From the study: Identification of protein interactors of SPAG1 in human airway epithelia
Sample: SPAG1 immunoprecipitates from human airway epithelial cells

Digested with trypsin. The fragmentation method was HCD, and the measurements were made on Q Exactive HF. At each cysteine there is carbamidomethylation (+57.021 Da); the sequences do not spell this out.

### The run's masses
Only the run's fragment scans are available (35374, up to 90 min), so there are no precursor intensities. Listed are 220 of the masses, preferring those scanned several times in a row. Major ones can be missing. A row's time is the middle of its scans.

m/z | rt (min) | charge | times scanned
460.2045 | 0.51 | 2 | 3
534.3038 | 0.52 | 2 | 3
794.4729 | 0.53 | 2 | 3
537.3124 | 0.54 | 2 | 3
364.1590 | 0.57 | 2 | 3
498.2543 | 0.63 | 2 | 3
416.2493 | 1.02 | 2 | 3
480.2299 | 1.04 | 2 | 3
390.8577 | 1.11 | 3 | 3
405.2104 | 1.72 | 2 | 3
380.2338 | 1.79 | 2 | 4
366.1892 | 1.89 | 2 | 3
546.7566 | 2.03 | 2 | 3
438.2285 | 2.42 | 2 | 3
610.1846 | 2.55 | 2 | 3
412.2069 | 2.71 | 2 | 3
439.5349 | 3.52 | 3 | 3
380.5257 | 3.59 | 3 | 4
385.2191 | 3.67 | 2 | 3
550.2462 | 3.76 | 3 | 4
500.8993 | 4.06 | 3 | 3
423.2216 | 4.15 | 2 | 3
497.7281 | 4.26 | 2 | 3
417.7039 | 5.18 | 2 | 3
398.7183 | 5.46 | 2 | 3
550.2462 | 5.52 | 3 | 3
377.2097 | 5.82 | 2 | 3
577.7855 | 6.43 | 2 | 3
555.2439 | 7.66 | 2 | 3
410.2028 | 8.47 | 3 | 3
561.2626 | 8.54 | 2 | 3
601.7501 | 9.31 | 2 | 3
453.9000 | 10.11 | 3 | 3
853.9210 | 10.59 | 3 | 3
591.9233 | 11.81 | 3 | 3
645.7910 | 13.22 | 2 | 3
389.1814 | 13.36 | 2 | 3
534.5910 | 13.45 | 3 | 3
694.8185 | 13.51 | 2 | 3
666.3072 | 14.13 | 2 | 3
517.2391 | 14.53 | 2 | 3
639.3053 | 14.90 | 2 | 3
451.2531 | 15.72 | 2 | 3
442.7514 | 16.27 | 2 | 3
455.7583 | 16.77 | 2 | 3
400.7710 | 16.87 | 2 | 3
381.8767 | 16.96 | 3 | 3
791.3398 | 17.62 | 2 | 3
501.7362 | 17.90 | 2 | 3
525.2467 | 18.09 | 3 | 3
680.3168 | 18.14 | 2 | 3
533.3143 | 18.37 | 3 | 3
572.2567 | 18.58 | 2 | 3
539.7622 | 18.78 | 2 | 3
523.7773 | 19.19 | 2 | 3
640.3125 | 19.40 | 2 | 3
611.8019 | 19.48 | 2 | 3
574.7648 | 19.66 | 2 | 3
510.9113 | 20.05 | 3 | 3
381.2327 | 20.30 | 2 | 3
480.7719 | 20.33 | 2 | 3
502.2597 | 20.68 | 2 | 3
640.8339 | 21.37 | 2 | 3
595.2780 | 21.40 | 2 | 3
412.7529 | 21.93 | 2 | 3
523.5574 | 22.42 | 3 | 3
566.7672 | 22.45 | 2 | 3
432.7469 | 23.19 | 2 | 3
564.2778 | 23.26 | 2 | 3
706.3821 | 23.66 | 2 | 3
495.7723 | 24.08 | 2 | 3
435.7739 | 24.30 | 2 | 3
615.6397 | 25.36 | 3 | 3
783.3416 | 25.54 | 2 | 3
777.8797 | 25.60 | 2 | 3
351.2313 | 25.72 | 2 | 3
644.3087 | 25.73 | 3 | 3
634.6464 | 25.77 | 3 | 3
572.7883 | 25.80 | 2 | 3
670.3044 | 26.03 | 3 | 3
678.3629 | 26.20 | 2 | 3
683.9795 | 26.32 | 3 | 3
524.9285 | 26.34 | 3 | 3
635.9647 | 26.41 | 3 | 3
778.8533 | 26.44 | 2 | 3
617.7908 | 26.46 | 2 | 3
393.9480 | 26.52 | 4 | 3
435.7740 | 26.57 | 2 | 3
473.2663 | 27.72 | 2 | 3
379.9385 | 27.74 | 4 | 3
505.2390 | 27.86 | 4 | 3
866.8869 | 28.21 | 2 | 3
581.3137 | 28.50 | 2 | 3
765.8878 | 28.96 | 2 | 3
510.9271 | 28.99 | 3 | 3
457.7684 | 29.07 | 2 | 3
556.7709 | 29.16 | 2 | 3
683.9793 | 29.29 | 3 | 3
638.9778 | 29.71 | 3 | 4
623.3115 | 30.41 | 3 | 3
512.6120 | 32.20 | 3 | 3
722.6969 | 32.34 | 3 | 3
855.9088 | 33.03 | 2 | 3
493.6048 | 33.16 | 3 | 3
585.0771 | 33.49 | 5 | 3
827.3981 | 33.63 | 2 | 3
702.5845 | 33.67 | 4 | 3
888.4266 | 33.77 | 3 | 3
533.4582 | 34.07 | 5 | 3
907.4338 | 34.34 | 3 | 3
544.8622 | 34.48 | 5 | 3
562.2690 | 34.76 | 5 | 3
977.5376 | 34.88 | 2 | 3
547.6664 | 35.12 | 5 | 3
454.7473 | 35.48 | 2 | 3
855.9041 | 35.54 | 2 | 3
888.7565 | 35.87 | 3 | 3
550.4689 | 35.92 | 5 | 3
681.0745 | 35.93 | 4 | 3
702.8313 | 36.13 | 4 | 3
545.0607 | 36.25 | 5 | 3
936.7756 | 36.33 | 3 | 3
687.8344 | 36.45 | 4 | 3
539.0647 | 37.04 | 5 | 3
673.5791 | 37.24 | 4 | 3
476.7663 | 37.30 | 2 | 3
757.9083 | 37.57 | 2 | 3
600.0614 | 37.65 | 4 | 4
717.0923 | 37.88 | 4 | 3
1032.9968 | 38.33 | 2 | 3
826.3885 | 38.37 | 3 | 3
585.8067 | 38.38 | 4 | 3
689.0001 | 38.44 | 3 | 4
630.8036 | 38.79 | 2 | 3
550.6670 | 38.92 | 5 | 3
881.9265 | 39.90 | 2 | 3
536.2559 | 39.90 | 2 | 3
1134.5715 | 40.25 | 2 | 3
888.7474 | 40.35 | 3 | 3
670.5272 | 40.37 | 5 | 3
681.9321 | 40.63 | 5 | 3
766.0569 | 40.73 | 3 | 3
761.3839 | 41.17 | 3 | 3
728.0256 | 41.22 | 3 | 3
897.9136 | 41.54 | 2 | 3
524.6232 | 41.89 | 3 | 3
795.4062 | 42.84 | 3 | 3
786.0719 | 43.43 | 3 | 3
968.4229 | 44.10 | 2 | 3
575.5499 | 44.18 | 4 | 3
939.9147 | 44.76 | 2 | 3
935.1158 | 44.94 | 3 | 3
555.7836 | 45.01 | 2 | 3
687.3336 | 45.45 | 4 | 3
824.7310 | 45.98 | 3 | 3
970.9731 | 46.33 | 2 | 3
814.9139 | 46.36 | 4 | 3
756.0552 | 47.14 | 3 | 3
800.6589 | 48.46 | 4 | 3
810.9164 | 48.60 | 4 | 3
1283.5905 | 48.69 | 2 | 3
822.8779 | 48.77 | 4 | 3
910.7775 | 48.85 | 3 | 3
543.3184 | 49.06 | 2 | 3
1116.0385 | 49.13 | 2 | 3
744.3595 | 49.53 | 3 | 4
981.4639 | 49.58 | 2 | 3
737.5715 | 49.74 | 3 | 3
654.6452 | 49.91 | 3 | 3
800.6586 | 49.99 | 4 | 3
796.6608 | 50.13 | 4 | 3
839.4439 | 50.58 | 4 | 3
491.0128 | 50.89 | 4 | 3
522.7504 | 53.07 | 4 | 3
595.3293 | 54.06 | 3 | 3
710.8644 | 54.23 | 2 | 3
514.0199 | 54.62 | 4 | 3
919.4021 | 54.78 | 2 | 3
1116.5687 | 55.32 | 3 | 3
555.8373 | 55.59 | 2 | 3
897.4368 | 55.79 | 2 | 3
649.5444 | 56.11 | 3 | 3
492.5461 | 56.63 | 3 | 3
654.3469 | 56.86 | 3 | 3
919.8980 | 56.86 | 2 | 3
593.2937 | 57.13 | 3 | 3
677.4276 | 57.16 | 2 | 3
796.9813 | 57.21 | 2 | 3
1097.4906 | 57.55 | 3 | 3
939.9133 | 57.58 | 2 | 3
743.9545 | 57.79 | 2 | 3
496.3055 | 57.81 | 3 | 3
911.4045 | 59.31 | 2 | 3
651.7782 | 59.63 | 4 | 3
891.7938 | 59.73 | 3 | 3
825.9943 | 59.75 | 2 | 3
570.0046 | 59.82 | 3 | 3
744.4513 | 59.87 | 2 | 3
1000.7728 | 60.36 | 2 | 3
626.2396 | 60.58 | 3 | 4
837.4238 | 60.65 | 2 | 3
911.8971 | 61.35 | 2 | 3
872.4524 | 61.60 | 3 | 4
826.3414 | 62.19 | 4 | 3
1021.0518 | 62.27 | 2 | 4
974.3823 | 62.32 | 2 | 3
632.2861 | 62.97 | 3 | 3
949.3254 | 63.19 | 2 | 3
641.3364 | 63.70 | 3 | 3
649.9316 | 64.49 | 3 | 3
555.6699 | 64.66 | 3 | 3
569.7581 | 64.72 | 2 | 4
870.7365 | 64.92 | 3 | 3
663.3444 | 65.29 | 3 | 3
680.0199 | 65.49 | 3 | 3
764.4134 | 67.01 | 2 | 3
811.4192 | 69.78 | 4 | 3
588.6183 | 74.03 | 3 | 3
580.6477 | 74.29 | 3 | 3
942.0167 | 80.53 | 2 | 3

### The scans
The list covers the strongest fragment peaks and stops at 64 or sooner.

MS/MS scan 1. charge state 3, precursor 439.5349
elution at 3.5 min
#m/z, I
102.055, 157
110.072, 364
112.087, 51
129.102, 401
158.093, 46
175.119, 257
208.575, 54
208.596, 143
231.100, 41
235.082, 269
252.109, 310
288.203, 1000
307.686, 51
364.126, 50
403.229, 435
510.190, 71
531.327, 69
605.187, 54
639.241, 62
Interpreted peaks:
y1 +R 175.119
y2 +L 288.203
y3 +D 403.229
y4 +K 531.327
b2 +NH 252.109
b4 +EE 510.190
b5 +E 639.241
y1-17 158.093
b2-17 235.082
b3-17 364.126
immonium E 102.055
immonium H 110.072
immonium R-17 112.087
Likeliest peptide: NHEEEM[+15.9949]KDLR
Estimated confidence: 99%

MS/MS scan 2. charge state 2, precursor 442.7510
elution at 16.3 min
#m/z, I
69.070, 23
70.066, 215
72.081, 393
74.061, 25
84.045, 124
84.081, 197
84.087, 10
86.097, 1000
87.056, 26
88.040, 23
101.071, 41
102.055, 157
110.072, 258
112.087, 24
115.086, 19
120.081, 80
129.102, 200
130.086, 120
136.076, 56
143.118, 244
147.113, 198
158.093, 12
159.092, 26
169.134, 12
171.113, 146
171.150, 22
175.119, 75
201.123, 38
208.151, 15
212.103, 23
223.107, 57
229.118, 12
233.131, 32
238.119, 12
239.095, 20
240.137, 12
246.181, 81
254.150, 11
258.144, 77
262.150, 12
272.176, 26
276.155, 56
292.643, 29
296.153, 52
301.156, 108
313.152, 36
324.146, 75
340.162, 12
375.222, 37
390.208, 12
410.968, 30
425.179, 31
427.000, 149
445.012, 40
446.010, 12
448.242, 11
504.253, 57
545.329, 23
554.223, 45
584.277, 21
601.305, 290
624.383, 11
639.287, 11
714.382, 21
Interpreted peaks:
y1 +R 175.119
y2 +S 262.150
y3 +Q 390.208
y4 +N 504.253
y5 +P 601.305
y5^2+ 301.156
y6 +I 714.382
b2 +GI 171.113
y1-17 158.093
y5-17 584.277
y5-17^2+ 292.643
a2 143.118
int. PN 212.103
int. PNQ 340.162
immonium P 70.066
immonium Q-17 84.045
immonium L/I 86.097
immonium N 87.056
immonium Q 101.071
immonium R-17 112.087
Likeliest peptide: GIIPNQSR
Estimated confidence: 99%

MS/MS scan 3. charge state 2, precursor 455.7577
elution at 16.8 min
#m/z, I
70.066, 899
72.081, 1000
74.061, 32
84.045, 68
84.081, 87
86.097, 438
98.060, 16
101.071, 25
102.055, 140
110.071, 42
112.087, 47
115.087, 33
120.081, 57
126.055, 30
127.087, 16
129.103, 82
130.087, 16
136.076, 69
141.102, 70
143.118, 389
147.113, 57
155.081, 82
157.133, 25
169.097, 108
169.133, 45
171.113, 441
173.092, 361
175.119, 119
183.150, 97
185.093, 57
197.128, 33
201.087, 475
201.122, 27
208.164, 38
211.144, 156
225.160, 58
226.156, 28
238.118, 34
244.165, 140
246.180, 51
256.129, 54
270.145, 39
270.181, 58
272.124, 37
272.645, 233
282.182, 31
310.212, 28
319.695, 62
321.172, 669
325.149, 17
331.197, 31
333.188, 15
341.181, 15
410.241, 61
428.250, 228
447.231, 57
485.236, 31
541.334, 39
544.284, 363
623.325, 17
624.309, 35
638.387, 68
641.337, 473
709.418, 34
Interpreted peaks:
y1 +R 175.119
y3 +AS 333.188
y4 +N 447.231
y5 +P 544.284
y5^2+ 272.645
y6 +P 641.337
y6^2+ 321.172
b2 +GL 171.113
b3 +V 270.181
y6-18 623.325
y6-17 624.309
a2 143.118
int. VP-28 169.133
int. VP 197.128
int. LVP 310.212
immonium P 70.066
immonium V 72.081
immonium L/I 86.097
immonium R-17 112.087
Likeliest peptide: GLVPPNASR
Estimated confidence: 99%

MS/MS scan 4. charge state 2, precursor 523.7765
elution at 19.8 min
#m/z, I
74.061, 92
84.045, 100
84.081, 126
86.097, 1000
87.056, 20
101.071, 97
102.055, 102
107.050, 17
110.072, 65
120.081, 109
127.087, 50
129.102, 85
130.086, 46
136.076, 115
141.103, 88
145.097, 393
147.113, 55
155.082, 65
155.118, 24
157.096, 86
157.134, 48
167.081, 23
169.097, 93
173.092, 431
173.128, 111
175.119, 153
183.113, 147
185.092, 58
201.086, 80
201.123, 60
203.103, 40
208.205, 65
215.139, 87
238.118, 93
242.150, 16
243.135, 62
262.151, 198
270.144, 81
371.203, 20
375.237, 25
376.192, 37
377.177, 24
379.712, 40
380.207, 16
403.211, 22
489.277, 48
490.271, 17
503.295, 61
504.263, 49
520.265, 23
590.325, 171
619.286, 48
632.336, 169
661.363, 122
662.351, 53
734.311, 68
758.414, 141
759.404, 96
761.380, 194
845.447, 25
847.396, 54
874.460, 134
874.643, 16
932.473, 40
Interpreted peaks:
y1 +R 175.119
y2 +S 262.151
y3 +L 375.237
y4 +Q 503.295
y5 +E 632.336
y6 +E 761.380
y7 +L 874.460
b2 +TA 173.092
b2-18 155.082
a1 74.061
a2 145.097
int. LE-28 215.139
int. QL 242.150
int. LE 243.135
immonium E-18 84.045
immonium L/I 86.097
immonium Q 101.071
immonium E 102.055
Likeliest peptide: TALEEQLSR
Estimated confidence: 99%
Likely interfering peptide: LSSPATLNSR, charge 2, m/z 523.28; its peaks: b2 201.123, y3 376.192, y4 489.277, y5 590.325, y6 661.363, y7 758.414, y8 845.447, y9 932.473

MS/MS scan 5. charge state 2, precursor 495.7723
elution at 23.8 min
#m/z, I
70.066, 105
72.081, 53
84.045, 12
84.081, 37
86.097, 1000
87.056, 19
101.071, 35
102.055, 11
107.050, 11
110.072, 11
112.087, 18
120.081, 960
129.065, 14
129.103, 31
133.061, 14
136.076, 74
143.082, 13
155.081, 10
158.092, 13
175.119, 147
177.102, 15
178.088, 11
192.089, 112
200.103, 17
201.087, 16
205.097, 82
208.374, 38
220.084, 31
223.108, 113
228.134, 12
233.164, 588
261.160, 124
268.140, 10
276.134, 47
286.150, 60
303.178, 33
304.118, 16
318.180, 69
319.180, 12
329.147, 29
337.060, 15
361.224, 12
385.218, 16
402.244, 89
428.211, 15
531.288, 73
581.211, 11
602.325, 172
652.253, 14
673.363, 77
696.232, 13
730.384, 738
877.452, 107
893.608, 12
Interpreted peaks:
y1 +R 175.119
y2 +Q 303.178
y3 +V 402.244
y4 +E 531.288
y5 +A 602.325
y6 +A 673.363
y7 +G 730.384
y8 +F 877.452
b2 +LF 261.160
b3 +G 318.180
y1-17 158.092
y2-17 286.150
y3-17 385.218
a2 233.164
int. GA 129.065
int. AA 143.082
int. FG-28 177.102
int. GAA 200.103
int. AE 201.087
int. FG 205.097
int. VQ 228.134
int. FGA 276.134
int. GAAE 329.147
int. AEVQ 428.211
immonium V 72.081
immonium E-18 84.045
immonium L/I 86.097
immonium Q 101.071
immonium E 102.055
immonium R-17 112.087
immonium F 120.081
Likeliest peptide: LFGAAEVQR
Estimated confidence: 99%

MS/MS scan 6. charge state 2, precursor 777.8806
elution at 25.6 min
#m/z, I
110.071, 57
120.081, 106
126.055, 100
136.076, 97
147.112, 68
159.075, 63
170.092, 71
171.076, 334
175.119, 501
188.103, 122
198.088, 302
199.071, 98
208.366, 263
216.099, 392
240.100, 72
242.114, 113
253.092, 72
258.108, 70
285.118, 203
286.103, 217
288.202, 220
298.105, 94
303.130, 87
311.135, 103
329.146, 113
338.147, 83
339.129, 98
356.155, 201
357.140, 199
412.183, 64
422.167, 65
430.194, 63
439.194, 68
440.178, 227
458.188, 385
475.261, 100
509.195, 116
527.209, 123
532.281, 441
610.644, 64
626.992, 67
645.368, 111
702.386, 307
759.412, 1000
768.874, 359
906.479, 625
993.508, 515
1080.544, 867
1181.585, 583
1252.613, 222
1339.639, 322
Interpreted peaks:
y1 +R 175.119
y5 475.261
y6 +G 532.281
y7 +L 645.368
y8 +G 702.386
y9 +G 759.412
y10 +F 906.479
y11 +S 993.508
y12 +S 1080.544
y13 +T 1181.585
y14 +A 1252.613
y15 +S 1339.639
b2 +QS 216.099
b3 +S 303.130
b2-18 198.088
b2-17 199.071
b3-18 285.118
b3-17 286.103
b4-18 356.155
b4-17 357.140
b5-17 458.188
a2 188.103
precursor-18^2+ 768.874
int. SA 159.075
immonium F 120.081
Likeliest peptide: QSSATSSFGGLGGGSVR
Estimated confidence: 99%

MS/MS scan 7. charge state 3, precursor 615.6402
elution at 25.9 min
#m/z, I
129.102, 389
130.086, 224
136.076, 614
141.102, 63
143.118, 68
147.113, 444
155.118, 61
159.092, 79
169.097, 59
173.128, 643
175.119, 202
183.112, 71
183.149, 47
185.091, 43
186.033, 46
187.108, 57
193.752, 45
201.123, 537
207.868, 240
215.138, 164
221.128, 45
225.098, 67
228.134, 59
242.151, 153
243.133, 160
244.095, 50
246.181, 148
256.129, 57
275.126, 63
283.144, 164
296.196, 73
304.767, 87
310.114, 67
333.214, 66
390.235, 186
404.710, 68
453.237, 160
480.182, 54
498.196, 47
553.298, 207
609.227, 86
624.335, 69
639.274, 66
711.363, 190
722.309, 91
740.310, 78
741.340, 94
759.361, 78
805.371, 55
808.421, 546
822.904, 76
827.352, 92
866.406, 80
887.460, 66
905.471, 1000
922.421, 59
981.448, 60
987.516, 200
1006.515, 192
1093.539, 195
Interpreted peaks:
y1 +K 147.113
y2 +V 246.181
y3 +S 333.214
y4 +G 390.235
y5 +Y 553.298
y6 +A 624.335
y7 +S 711.363
y8 +P 808.421
y8^2+ 404.710
y9 +P 905.471
y9^2+ 453.237
y10 +T 1006.515
y11 +S 1093.539
y16^2+ 822.904
y17^2+ +S 866.406
b2 +LS 201.123
y1-18 129.102
y1-17 130.086
y4-17^2+ 187.108
y9-18 887.460
b2-18 183.112
b3-18 296.196
b9-18 922.421
a2 173.128
int. PS 185.091
int. LE-28 215.138
int. HS 225.098
int. LE 243.133
int. PSA 256.129
int. GDH 310.114
immonium Y 136.076
Likeliest peptide: LSLEGDHSTPPSAYGSVK
Estimated confidence: 99%

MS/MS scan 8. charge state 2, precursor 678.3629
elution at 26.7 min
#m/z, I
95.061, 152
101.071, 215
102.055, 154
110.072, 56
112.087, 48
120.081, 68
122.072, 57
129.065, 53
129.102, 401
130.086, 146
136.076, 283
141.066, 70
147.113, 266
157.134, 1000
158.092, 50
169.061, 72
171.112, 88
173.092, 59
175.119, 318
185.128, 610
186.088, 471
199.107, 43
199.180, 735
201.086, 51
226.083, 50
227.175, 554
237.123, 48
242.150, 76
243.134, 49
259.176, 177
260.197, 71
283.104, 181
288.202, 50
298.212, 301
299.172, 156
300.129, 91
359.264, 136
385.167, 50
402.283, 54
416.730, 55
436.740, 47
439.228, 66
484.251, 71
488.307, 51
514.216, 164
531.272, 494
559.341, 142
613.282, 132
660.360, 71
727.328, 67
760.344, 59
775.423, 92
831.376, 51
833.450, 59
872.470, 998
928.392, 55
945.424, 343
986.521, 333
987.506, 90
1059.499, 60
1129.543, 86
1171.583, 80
Interpreted peaks:
y1 +K 147.113
y5 531.272
y7 +ND 760.344
y8 +A 831.376
y9 +N 945.424
y11 +AI 1129.543
b2 +LI 227.175
b3 +A 298.212
y1-18 129.102
y1-17 130.086
y9-17 928.392
a2 199.180
int. AIN 299.172
int. NAN 300.129
int. PEAS 385.167
immonium E 102.055
Likeliest peptide: LIAINANDPEASK
Estimated confidence: 99%

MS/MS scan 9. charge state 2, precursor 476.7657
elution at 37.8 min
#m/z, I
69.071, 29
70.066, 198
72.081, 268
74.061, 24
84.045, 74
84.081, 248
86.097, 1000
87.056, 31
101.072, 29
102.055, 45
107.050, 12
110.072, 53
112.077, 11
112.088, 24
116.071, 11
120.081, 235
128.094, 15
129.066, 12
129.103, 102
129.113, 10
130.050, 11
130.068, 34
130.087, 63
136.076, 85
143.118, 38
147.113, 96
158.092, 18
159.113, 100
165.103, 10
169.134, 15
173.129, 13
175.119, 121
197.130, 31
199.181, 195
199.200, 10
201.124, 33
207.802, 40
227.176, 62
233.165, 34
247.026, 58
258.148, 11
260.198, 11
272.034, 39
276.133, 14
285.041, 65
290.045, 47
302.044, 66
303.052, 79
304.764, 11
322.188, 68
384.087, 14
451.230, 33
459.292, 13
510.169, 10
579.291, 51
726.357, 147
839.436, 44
Interpreted peaks:
y1 +R 175.119
y2 +F 322.188
y3 +E 451.230
y4 +Q 579.291
y5 +F 726.357
y6 +L 839.436
b2 +IL 227.176
y1-17 158.092
a2 199.181
int. FQ 276.133
immonium E-18 84.045
immonium L/I 86.097
immonium Q 101.072
immonium E 102.055
immonium R-17 112.088
immonium F 120.081
immonium R 129.113
Likeliest peptide: ILFQEFR
Estimated confidence: 99%

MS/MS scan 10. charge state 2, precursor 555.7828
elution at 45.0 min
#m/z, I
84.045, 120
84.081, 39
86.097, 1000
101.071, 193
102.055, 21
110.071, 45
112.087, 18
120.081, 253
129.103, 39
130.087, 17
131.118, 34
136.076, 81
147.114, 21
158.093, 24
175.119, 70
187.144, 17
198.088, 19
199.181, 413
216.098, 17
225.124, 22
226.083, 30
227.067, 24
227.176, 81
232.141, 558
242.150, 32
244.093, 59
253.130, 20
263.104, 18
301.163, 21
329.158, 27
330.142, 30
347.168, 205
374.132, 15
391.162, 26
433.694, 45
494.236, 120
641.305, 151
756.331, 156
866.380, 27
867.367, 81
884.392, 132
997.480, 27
Interpreted peaks:
y1 +R 175.119
y2 +G 232.141
y3 +N[+0.9840] 347.168
y4 +F 494.236
y5 +F 641.305
y6 +D 756.331
y7 +Q 884.392
y8 +L 997.480
b2 +LL 227.176
y1-17 158.093
y3-18 329.158
y3-17 330.142
y7-18 866.380
y7-17 867.367
y7-18^2+ 433.694
a2 199.181
int. QD-28 216.098
int. LQ 242.150
int. QD 244.093
int. DF 263.104
int. QDF 391.162
immonium Q-17 84.045
immonium L/I 86.097
immonium Q 101.071
immonium R-17 112.087
immonium F 120.081
Likeliest peptide: LLQDFFN[+0.9840]GR
Estimated confidence: 99%

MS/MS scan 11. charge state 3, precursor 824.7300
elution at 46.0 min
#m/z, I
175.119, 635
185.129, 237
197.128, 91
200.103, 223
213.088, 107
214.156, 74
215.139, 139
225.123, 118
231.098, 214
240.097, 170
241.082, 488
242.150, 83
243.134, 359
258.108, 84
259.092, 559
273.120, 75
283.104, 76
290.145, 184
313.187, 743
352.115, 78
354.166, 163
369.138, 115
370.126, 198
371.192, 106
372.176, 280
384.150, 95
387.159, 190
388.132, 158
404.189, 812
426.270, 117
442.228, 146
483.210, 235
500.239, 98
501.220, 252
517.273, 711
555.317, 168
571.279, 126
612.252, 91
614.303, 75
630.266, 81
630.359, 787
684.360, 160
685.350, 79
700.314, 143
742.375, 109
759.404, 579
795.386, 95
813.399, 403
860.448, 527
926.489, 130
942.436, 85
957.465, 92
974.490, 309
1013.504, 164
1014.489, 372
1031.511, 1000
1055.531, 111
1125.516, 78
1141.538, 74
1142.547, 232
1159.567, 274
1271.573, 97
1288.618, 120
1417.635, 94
Interpreted peaks:
y1 +R 175.119
y2 +D 290.145
y3 +N 404.189
y4 +I 517.273
y5 +L 630.359
y6 +E 759.404
y7 +T 860.448
y8 +N 974.490
y9 +G 1031.511
y10 +Q 1159.567
y11 +E 1288.618
y12 +E 1417.635
b2 +IA 185.129
b3 +Q 313.187
b4 +L 426.270
b5 +E 555.317
b6 +E 684.360
b7 +E 813.399
b8 +L 926.489
b9 +E 1055.531
y2-17 273.120
y3-17 387.159
y4-17 500.239
y6-17 742.375
y6-18^2+ 371.192
y8-17 957.465
y9-18 1013.504
y9-17 1014.489
y10-17 1142.547
y10-18^2+ 571.279
y11-17 1271.573
y12-18^2+ 700.314
b7-18 795.386
int. AQ 200.103
int. TE-18 213.088
int. QL-28 214.156
int. LE-28 215.139
int. LE-18 225.123
int. TE 231.098
int. EQ-18 240.097
int. EE-18 241.082
int. QL 242.150
int. LE 243.134
int. EQ 258.108
int. EE 259.092
int. LEE-18 354.166
int. EEE-18 370.126
int. LEE 372.176
int. EEE 388.132
int. AQLE 442.228
int. LEEE 501.220
Likeliest peptide: IAQLEEELEEEQGNTELINDR
Estimated confidence: 99%

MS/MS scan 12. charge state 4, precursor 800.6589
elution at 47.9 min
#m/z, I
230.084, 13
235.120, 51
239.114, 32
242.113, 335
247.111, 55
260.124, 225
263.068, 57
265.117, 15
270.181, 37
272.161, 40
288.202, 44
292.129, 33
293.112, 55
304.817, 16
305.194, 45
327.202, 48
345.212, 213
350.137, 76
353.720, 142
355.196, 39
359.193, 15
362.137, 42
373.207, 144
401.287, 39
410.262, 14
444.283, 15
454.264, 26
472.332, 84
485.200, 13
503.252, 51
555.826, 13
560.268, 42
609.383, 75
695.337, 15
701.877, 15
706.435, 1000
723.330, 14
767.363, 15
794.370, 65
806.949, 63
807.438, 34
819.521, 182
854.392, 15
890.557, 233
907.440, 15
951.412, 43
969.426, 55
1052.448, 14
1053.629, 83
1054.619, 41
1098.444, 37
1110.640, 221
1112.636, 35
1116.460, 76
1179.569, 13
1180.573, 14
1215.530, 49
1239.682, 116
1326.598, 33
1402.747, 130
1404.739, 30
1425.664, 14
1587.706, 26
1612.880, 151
Interpreted peaks:
y2 +LR 288.202
y3 +I 401.287
y5 +HA 609.383
y5^2+ 305.194
y6 +P 706.435
y6^2+ 353.720
y7 +L 819.521
y7^2+ 410.262
y8 +A 890.557
y9 +Y 1053.629
y10 +G 1110.640
y10^2+ 555.826
y11 +E 1239.682
y12 +Y 1402.747
y12^2+ 701.877
y14 +PI 1612.880
y14^2+ 806.949
b3 +TTG 260.124
b4 +I 373.207
b16^2+ 794.370
y6-17^2+ 345.212
b3-18 242.113
b4-18 355.196
b5-18 454.264
int. PH 235.120
int. TH 239.114
int. VM[+15.9949] 247.111
int. M[+15.9949]D 263.068
int. YE-28 265.117
int. GIV 270.181
int. TGI 272.161
int. GYA 292.129
int. YE 293.112
int. YEG 350.137
int. VM[+15.9949]D 362.137
int. PIYE 503.252
int. PIYEG 560.268
int. PIYEGY 723.330
Likeliest peptide: TTGIVM[+15.9949]DSGDGVTHTVPIYEGYALPHAILR
Estimated confidence: 90%

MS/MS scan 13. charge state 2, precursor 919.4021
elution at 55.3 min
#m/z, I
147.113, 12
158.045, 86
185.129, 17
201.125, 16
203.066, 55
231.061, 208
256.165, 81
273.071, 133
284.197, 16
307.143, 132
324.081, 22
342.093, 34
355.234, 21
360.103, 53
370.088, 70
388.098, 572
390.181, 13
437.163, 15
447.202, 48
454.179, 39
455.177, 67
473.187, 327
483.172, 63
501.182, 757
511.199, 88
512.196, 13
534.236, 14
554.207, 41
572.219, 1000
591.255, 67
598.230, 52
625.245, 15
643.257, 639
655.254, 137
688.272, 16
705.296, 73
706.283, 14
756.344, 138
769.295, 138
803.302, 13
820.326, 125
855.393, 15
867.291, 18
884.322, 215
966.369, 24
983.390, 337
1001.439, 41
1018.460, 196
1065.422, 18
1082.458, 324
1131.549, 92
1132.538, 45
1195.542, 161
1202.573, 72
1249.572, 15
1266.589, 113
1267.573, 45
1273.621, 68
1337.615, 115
Interpreted peaks:
y1 +K 147.113
y2 +C 307.143
y3 +M[+15.9949] 454.179
y4 +G 511.199
y5 +S 598.230
y6 +G 655.254
y7 +N 769.295
y8 +D 884.322
y9 +V 983.390
y10 +V 1082.458
y11 +L 1195.542
y12 +A 1266.589
y13 +A 1337.615
b1 +[+42.0106]-D 158.045
b2 +D 273.071
b3 +D 388.098
b4 +I 501.182
b5 +A 572.219
b6 +A 643.257
b7 +L 756.344
y3-64 390.181
y4-64 447.202
y5-64 534.236
y6-64 591.255
y7-64 705.296
y8-64 820.326
y8-17 867.291
y9-17 966.369
y10-64 1018.460
y11-64 1131.549
y13-64 1273.621
b3-18 370.088
b4-18 483.172
b5-18 554.207
b6-18 625.245
a3 360.103
a4 473.187
int. IA 185.129
int. DD-28 203.066
int. DD 231.061
int. IAA 256.165
int. ALV 284.197
int. AALV 355.234
Likeliest peptide: [+42.0106]-DDDIAALVVDNGSGM[+15.9949]CK
Estimated confidence: 99%

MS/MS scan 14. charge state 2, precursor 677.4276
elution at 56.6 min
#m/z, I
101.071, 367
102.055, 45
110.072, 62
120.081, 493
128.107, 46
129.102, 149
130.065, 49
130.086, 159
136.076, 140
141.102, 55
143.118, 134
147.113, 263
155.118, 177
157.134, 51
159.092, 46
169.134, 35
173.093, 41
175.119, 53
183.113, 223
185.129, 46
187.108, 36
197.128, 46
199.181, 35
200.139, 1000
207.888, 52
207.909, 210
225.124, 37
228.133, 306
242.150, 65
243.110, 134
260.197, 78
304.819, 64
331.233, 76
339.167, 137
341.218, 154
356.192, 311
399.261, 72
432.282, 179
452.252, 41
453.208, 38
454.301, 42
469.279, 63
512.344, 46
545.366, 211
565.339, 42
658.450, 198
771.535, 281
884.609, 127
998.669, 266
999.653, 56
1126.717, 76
Interpreted peaks:
y1 +K 147.113
y2 +I 260.197
y3 +A 331.233
y4 +T 432.282
y5 +L 545.366
y6 +I 658.450
y7 +L 771.535
y8 +L 884.609
y9 +N 998.669
y10 +Q 1126.717
b2 +NL 228.133
b3 +Q 356.192
y1-18 129.102
y1-17 130.086
b3-17 339.167
b4-17 453.208
a2 200.139
int. AI-28 157.134
int. TA 173.093
int. AI 185.129
int. LQ 242.150
int. QN 243.110
int. NLL 341.218
int. ILTA 399.261
int. NLLI 454.301
int. LQNL 469.279
immonium Q 101.071
Likeliest peptide: NLQNLLILTAIK
Estimated confidence: 99%

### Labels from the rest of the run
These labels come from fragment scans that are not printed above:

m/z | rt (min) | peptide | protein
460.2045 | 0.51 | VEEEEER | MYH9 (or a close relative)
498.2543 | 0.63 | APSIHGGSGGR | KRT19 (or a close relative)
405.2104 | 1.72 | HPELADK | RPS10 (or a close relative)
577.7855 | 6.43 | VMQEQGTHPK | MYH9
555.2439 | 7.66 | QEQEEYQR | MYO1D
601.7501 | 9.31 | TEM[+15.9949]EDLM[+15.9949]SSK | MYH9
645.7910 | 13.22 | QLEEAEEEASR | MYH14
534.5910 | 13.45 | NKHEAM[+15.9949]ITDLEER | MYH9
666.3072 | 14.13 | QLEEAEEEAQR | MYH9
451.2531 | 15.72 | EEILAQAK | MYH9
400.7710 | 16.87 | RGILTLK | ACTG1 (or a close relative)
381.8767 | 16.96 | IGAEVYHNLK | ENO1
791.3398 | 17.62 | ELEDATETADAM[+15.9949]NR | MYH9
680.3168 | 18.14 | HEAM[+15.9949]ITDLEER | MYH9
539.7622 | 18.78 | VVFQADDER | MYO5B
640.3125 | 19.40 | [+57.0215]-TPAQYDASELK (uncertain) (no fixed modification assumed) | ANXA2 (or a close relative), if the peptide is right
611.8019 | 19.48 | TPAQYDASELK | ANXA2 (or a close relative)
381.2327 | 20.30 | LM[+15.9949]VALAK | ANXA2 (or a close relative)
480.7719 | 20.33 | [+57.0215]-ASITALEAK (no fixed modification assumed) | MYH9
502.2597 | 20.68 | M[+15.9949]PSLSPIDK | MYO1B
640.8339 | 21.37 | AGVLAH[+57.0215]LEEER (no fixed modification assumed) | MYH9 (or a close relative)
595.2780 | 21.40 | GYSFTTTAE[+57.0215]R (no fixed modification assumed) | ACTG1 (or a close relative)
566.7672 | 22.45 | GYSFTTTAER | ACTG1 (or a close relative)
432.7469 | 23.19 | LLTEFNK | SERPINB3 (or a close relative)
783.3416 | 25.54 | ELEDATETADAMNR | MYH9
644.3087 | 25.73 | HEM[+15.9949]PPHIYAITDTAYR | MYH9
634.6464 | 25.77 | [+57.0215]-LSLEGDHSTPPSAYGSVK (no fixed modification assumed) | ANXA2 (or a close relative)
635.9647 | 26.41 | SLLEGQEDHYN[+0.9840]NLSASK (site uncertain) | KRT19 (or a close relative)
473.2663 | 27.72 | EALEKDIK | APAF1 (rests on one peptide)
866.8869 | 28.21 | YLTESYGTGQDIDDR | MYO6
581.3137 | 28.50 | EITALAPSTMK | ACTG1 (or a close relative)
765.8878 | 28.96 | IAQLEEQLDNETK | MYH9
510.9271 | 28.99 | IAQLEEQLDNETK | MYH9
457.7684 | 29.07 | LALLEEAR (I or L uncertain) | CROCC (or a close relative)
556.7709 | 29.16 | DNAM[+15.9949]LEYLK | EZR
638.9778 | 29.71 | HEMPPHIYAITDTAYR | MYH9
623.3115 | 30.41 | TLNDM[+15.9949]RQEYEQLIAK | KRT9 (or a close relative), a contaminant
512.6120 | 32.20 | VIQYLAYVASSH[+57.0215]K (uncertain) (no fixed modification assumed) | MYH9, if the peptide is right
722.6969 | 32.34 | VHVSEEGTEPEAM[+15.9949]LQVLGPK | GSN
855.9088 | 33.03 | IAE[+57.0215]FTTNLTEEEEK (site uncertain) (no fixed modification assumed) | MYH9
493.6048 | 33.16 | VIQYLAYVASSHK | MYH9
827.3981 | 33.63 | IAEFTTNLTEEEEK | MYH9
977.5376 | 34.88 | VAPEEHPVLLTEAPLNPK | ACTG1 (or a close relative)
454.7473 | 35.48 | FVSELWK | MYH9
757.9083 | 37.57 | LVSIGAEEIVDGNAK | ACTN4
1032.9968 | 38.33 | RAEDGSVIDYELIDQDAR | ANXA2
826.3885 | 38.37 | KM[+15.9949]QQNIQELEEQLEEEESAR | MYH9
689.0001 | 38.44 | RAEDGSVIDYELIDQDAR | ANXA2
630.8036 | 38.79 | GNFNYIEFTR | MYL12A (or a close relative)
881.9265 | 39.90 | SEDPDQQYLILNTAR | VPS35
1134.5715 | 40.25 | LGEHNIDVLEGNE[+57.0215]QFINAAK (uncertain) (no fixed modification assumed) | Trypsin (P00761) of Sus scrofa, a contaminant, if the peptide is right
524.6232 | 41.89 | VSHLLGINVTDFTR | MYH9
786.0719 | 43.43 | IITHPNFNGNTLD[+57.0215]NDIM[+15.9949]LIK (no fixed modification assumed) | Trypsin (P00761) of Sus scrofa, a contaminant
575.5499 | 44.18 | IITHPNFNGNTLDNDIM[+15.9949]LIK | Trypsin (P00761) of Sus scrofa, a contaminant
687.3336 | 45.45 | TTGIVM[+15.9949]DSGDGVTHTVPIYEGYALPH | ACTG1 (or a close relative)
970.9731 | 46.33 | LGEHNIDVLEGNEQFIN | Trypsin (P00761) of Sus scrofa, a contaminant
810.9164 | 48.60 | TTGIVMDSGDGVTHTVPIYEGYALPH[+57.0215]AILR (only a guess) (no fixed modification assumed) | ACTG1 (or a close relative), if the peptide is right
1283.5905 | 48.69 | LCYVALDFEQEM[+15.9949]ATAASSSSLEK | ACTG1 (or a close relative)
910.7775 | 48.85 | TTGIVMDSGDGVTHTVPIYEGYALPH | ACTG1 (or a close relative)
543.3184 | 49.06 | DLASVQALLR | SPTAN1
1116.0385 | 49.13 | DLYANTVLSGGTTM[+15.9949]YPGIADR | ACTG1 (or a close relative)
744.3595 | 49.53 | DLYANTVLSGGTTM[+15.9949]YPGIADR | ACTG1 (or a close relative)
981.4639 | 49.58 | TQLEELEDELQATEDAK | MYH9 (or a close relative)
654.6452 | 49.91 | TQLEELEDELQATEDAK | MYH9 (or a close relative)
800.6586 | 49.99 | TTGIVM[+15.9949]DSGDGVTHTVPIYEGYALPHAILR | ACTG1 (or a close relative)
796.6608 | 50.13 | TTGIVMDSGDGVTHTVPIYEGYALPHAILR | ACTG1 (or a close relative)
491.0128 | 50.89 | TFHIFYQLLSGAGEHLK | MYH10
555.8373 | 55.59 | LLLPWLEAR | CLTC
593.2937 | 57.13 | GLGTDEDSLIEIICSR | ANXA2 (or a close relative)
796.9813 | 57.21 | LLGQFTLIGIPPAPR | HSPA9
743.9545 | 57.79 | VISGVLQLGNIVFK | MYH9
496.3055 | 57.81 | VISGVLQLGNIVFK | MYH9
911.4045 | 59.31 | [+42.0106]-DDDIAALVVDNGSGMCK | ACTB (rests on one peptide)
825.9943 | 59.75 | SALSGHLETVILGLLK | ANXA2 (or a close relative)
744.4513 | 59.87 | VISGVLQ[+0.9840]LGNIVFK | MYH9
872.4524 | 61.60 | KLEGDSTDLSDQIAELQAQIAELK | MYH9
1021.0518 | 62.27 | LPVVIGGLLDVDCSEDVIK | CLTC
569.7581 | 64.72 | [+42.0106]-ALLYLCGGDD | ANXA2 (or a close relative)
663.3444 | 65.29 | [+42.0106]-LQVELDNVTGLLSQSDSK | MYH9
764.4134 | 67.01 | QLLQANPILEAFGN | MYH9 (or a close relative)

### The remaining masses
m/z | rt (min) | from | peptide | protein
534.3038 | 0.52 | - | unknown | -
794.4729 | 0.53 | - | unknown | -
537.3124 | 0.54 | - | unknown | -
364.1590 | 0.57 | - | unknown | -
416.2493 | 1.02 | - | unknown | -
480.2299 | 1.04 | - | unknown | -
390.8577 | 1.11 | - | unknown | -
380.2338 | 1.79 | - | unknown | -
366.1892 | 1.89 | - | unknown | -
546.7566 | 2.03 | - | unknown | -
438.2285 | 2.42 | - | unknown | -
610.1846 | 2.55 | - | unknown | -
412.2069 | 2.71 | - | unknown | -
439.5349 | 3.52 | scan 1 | NHEEEM[+15.9949]KDLR | KRT10 (or a close relative), a contaminant
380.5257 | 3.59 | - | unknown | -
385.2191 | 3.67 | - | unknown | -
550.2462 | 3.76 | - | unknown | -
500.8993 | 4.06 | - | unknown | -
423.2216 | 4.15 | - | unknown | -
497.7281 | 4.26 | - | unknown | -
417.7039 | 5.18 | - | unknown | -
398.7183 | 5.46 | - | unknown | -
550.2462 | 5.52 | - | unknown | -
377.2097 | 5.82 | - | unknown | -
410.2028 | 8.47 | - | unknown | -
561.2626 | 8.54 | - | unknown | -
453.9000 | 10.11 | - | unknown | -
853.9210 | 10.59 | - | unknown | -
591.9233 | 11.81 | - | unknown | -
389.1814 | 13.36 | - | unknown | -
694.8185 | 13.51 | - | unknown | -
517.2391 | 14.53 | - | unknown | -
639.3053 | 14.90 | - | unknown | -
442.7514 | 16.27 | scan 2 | GIIPNQSR | TJP3
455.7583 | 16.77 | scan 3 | GLVPPNASR | LGALS7
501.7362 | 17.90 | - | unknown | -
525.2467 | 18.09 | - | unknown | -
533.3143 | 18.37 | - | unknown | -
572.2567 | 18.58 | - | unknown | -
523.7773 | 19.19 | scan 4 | TALEEQLSR | MYO18A
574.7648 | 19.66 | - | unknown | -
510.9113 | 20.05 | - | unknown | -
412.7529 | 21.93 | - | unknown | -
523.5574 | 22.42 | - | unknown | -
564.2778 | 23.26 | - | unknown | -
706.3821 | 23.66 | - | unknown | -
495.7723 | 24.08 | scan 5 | LFGAAEVQR | SPTAN1
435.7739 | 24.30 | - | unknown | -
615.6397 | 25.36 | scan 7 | LSLEGDHSTPPSAYGSVK | ANXA2 (or a close relative)
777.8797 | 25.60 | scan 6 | QSSATSSFGGLGGGSVR | KRT19 (or a close relative)
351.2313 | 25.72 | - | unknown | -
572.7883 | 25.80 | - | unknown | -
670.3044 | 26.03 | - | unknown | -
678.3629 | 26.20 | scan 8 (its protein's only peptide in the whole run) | LIAINANDPEASK | PPA2 (rests on one peptide)
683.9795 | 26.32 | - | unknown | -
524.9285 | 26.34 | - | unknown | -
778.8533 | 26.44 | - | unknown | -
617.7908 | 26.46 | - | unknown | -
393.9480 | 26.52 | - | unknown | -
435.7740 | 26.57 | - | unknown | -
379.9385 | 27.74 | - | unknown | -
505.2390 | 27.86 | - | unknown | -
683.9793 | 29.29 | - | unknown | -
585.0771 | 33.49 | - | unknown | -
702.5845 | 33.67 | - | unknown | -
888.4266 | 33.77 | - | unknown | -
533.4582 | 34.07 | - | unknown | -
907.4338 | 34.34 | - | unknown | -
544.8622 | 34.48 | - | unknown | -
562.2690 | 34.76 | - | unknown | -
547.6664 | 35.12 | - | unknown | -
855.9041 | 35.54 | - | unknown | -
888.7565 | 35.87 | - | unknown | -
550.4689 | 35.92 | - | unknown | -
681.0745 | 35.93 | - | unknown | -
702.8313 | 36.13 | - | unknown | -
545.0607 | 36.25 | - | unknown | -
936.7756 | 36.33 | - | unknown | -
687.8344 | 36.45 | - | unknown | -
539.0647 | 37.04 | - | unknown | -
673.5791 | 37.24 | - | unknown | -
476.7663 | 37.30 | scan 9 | ILFQEFR | MYH14
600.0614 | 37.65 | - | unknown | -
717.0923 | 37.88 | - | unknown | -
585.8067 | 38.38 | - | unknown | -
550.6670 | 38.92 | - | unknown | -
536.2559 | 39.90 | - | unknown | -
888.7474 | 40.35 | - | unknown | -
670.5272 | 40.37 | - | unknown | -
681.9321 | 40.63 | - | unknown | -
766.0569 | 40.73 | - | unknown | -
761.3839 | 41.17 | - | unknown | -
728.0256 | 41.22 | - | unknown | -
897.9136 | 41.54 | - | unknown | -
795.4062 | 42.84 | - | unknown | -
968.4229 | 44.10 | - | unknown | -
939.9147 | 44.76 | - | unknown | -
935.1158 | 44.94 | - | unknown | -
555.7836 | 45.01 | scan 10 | LLQDFFN[+0.9840]GR | HSPA1A
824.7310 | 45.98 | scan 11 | IAQLEEELEEEQGNTELINDR | MYH9
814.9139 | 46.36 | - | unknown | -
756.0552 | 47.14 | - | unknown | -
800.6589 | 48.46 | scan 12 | TTGIVM[+15.9949]DSGDGVTHTVPIYEGYALPHAILR | ACTG1 (or a close relative)
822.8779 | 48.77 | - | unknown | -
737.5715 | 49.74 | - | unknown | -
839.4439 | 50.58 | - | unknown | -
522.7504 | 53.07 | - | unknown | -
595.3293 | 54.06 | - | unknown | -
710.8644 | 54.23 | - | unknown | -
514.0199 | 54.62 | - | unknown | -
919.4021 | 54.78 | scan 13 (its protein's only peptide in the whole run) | [+42.0106]-DDDIAALVVDNGSGM[+15.9949]CK | ACTB (rests on one peptide)
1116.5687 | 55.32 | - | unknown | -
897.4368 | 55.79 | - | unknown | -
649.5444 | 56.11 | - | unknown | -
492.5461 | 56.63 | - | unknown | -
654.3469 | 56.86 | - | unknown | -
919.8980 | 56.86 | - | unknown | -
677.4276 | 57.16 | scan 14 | NLQNLLILTAIK | CLTC (or a close relative)
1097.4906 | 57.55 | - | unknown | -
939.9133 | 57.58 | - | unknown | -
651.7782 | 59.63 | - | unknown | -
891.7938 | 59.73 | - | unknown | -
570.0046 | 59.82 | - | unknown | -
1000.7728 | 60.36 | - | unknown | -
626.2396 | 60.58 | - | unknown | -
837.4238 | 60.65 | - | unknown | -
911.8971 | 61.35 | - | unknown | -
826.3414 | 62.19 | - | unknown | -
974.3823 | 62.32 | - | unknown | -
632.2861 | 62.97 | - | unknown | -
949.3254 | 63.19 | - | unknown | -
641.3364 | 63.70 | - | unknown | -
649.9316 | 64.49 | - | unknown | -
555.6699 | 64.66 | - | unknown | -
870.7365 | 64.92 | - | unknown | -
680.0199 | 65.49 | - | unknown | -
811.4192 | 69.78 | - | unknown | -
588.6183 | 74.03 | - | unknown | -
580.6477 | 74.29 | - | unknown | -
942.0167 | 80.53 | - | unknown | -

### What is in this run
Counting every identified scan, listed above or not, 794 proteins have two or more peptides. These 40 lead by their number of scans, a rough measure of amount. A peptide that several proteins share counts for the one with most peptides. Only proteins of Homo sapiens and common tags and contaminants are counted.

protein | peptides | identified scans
Myosin-9 (MYH9, P35579) | 202 | 806
Actin, cytoplasmic 2 (ACTG1, P63261) | 76 | 427
Myosin-14 (MYH14, Q7Z406) | 122 | 289
Spectrin alpha chain, non-erythrocytic 1 (SPTAN1, Q13813) | 152 | 234
Clathrin heavy chain 1 (CLTC, Q00610) | 97 | 211
Trypsin (P00761, Sus scrofa), a common contaminant | 22 | 185
Spectrin beta chain, non-erythrocytic 1 (SPTBN1, Q01082) | 118 | 181
Plectin (PLEC, Q15149) | 158 | 179
Neuroblast differentiation-associated protein AHNAK (AHNAK, Q09666) | 139 | 171
Filamin-B (FLNB, O75369) | 123 | 170
Annexin A2 (ANXA2, P07355) | 42 | 167
Myosin-10 (MYH10, P35580) | 88 | 135
Epiplakin (EPPK1, P58107) | 93 | 122
Alpha-actinin-4 (ACTN4, O43707) | 65 | 122
Unconventional myosin-VI (MYO6, Q9UM54) | 67 | 113
Ras GTPase-activating-like protein IQGAP1 (IQGAP1, P46940) | 71 | 111
Unconventional myosin-XVIIIa (MYO18A, Q92614) | 76 | 102
Microtubule-actin cross-linking factor 1, isoforms 1/2/3/4/5 (MACF1, Q9UPN3) | 98 | 100
Unconventional myosin-Vb (MYO5B, Q9ULV0) | 72 | 93
Filamin-A (FLNA, P21333) | 71 | 85
Keratin, type I cytoskeletal 19 (KRT19, P08727) | 35 | 80
Unconventional myosin-Id (MYO1D, O94832) | 52 | 78
Unconventional myosin-Ib (MYO1B, O43795) | 47 | 73
Gelsolin (GSN, P06396) | 34 | 73
Desmoplakin (DSP, P15924) | 65 | 72
Spectrin beta chain, non-erythrocytic 2 (SPTBN2, O15020) | 63 | 72
Unconventional myosin-Ic (MYO1C, O00159) | 47 | 61
Unconventional myosin-Vc (MYO5C, Q9NQX4) | 46 | 48
Heat shock cognate 71 kDa protein (HSPA8, P11142) | 25 | 45
Alpha-actinin-1 (ACTN1, P12814) | 30 | 44
Periplakin (PPL, O60437) | 41 | 43
Unconventional myosin-Va (MYO5A, Q9Y4I1) | 40 | 43
Tight junction protein 2 (TJP2, Q9UDY2) | 35 | 42
Myosin regulatory light chain 12A (MYL12A, P19105) (or a close relative) | 13 | 42
Protein AHNAK2 (AHNAK2, Q8IVF2) | 39 | 41
AP-2 complex subunit beta (AP2B1, P63010) | 30 | 41
Keratin, type II cytoskeletal 5 (KRT5, P13647), a common contaminant | 24 | 40
Keratin, type II cytoskeletal 2 epidermal (KRT2, P35908), a common contaminant | 30 | 38
Stress-70 protein, mitochondrial (HSPA9, P38646) | 25 | 38
Keratin, type II cytoskeletal 1 (KRT1, P04264), a common contaminant | 28 | 37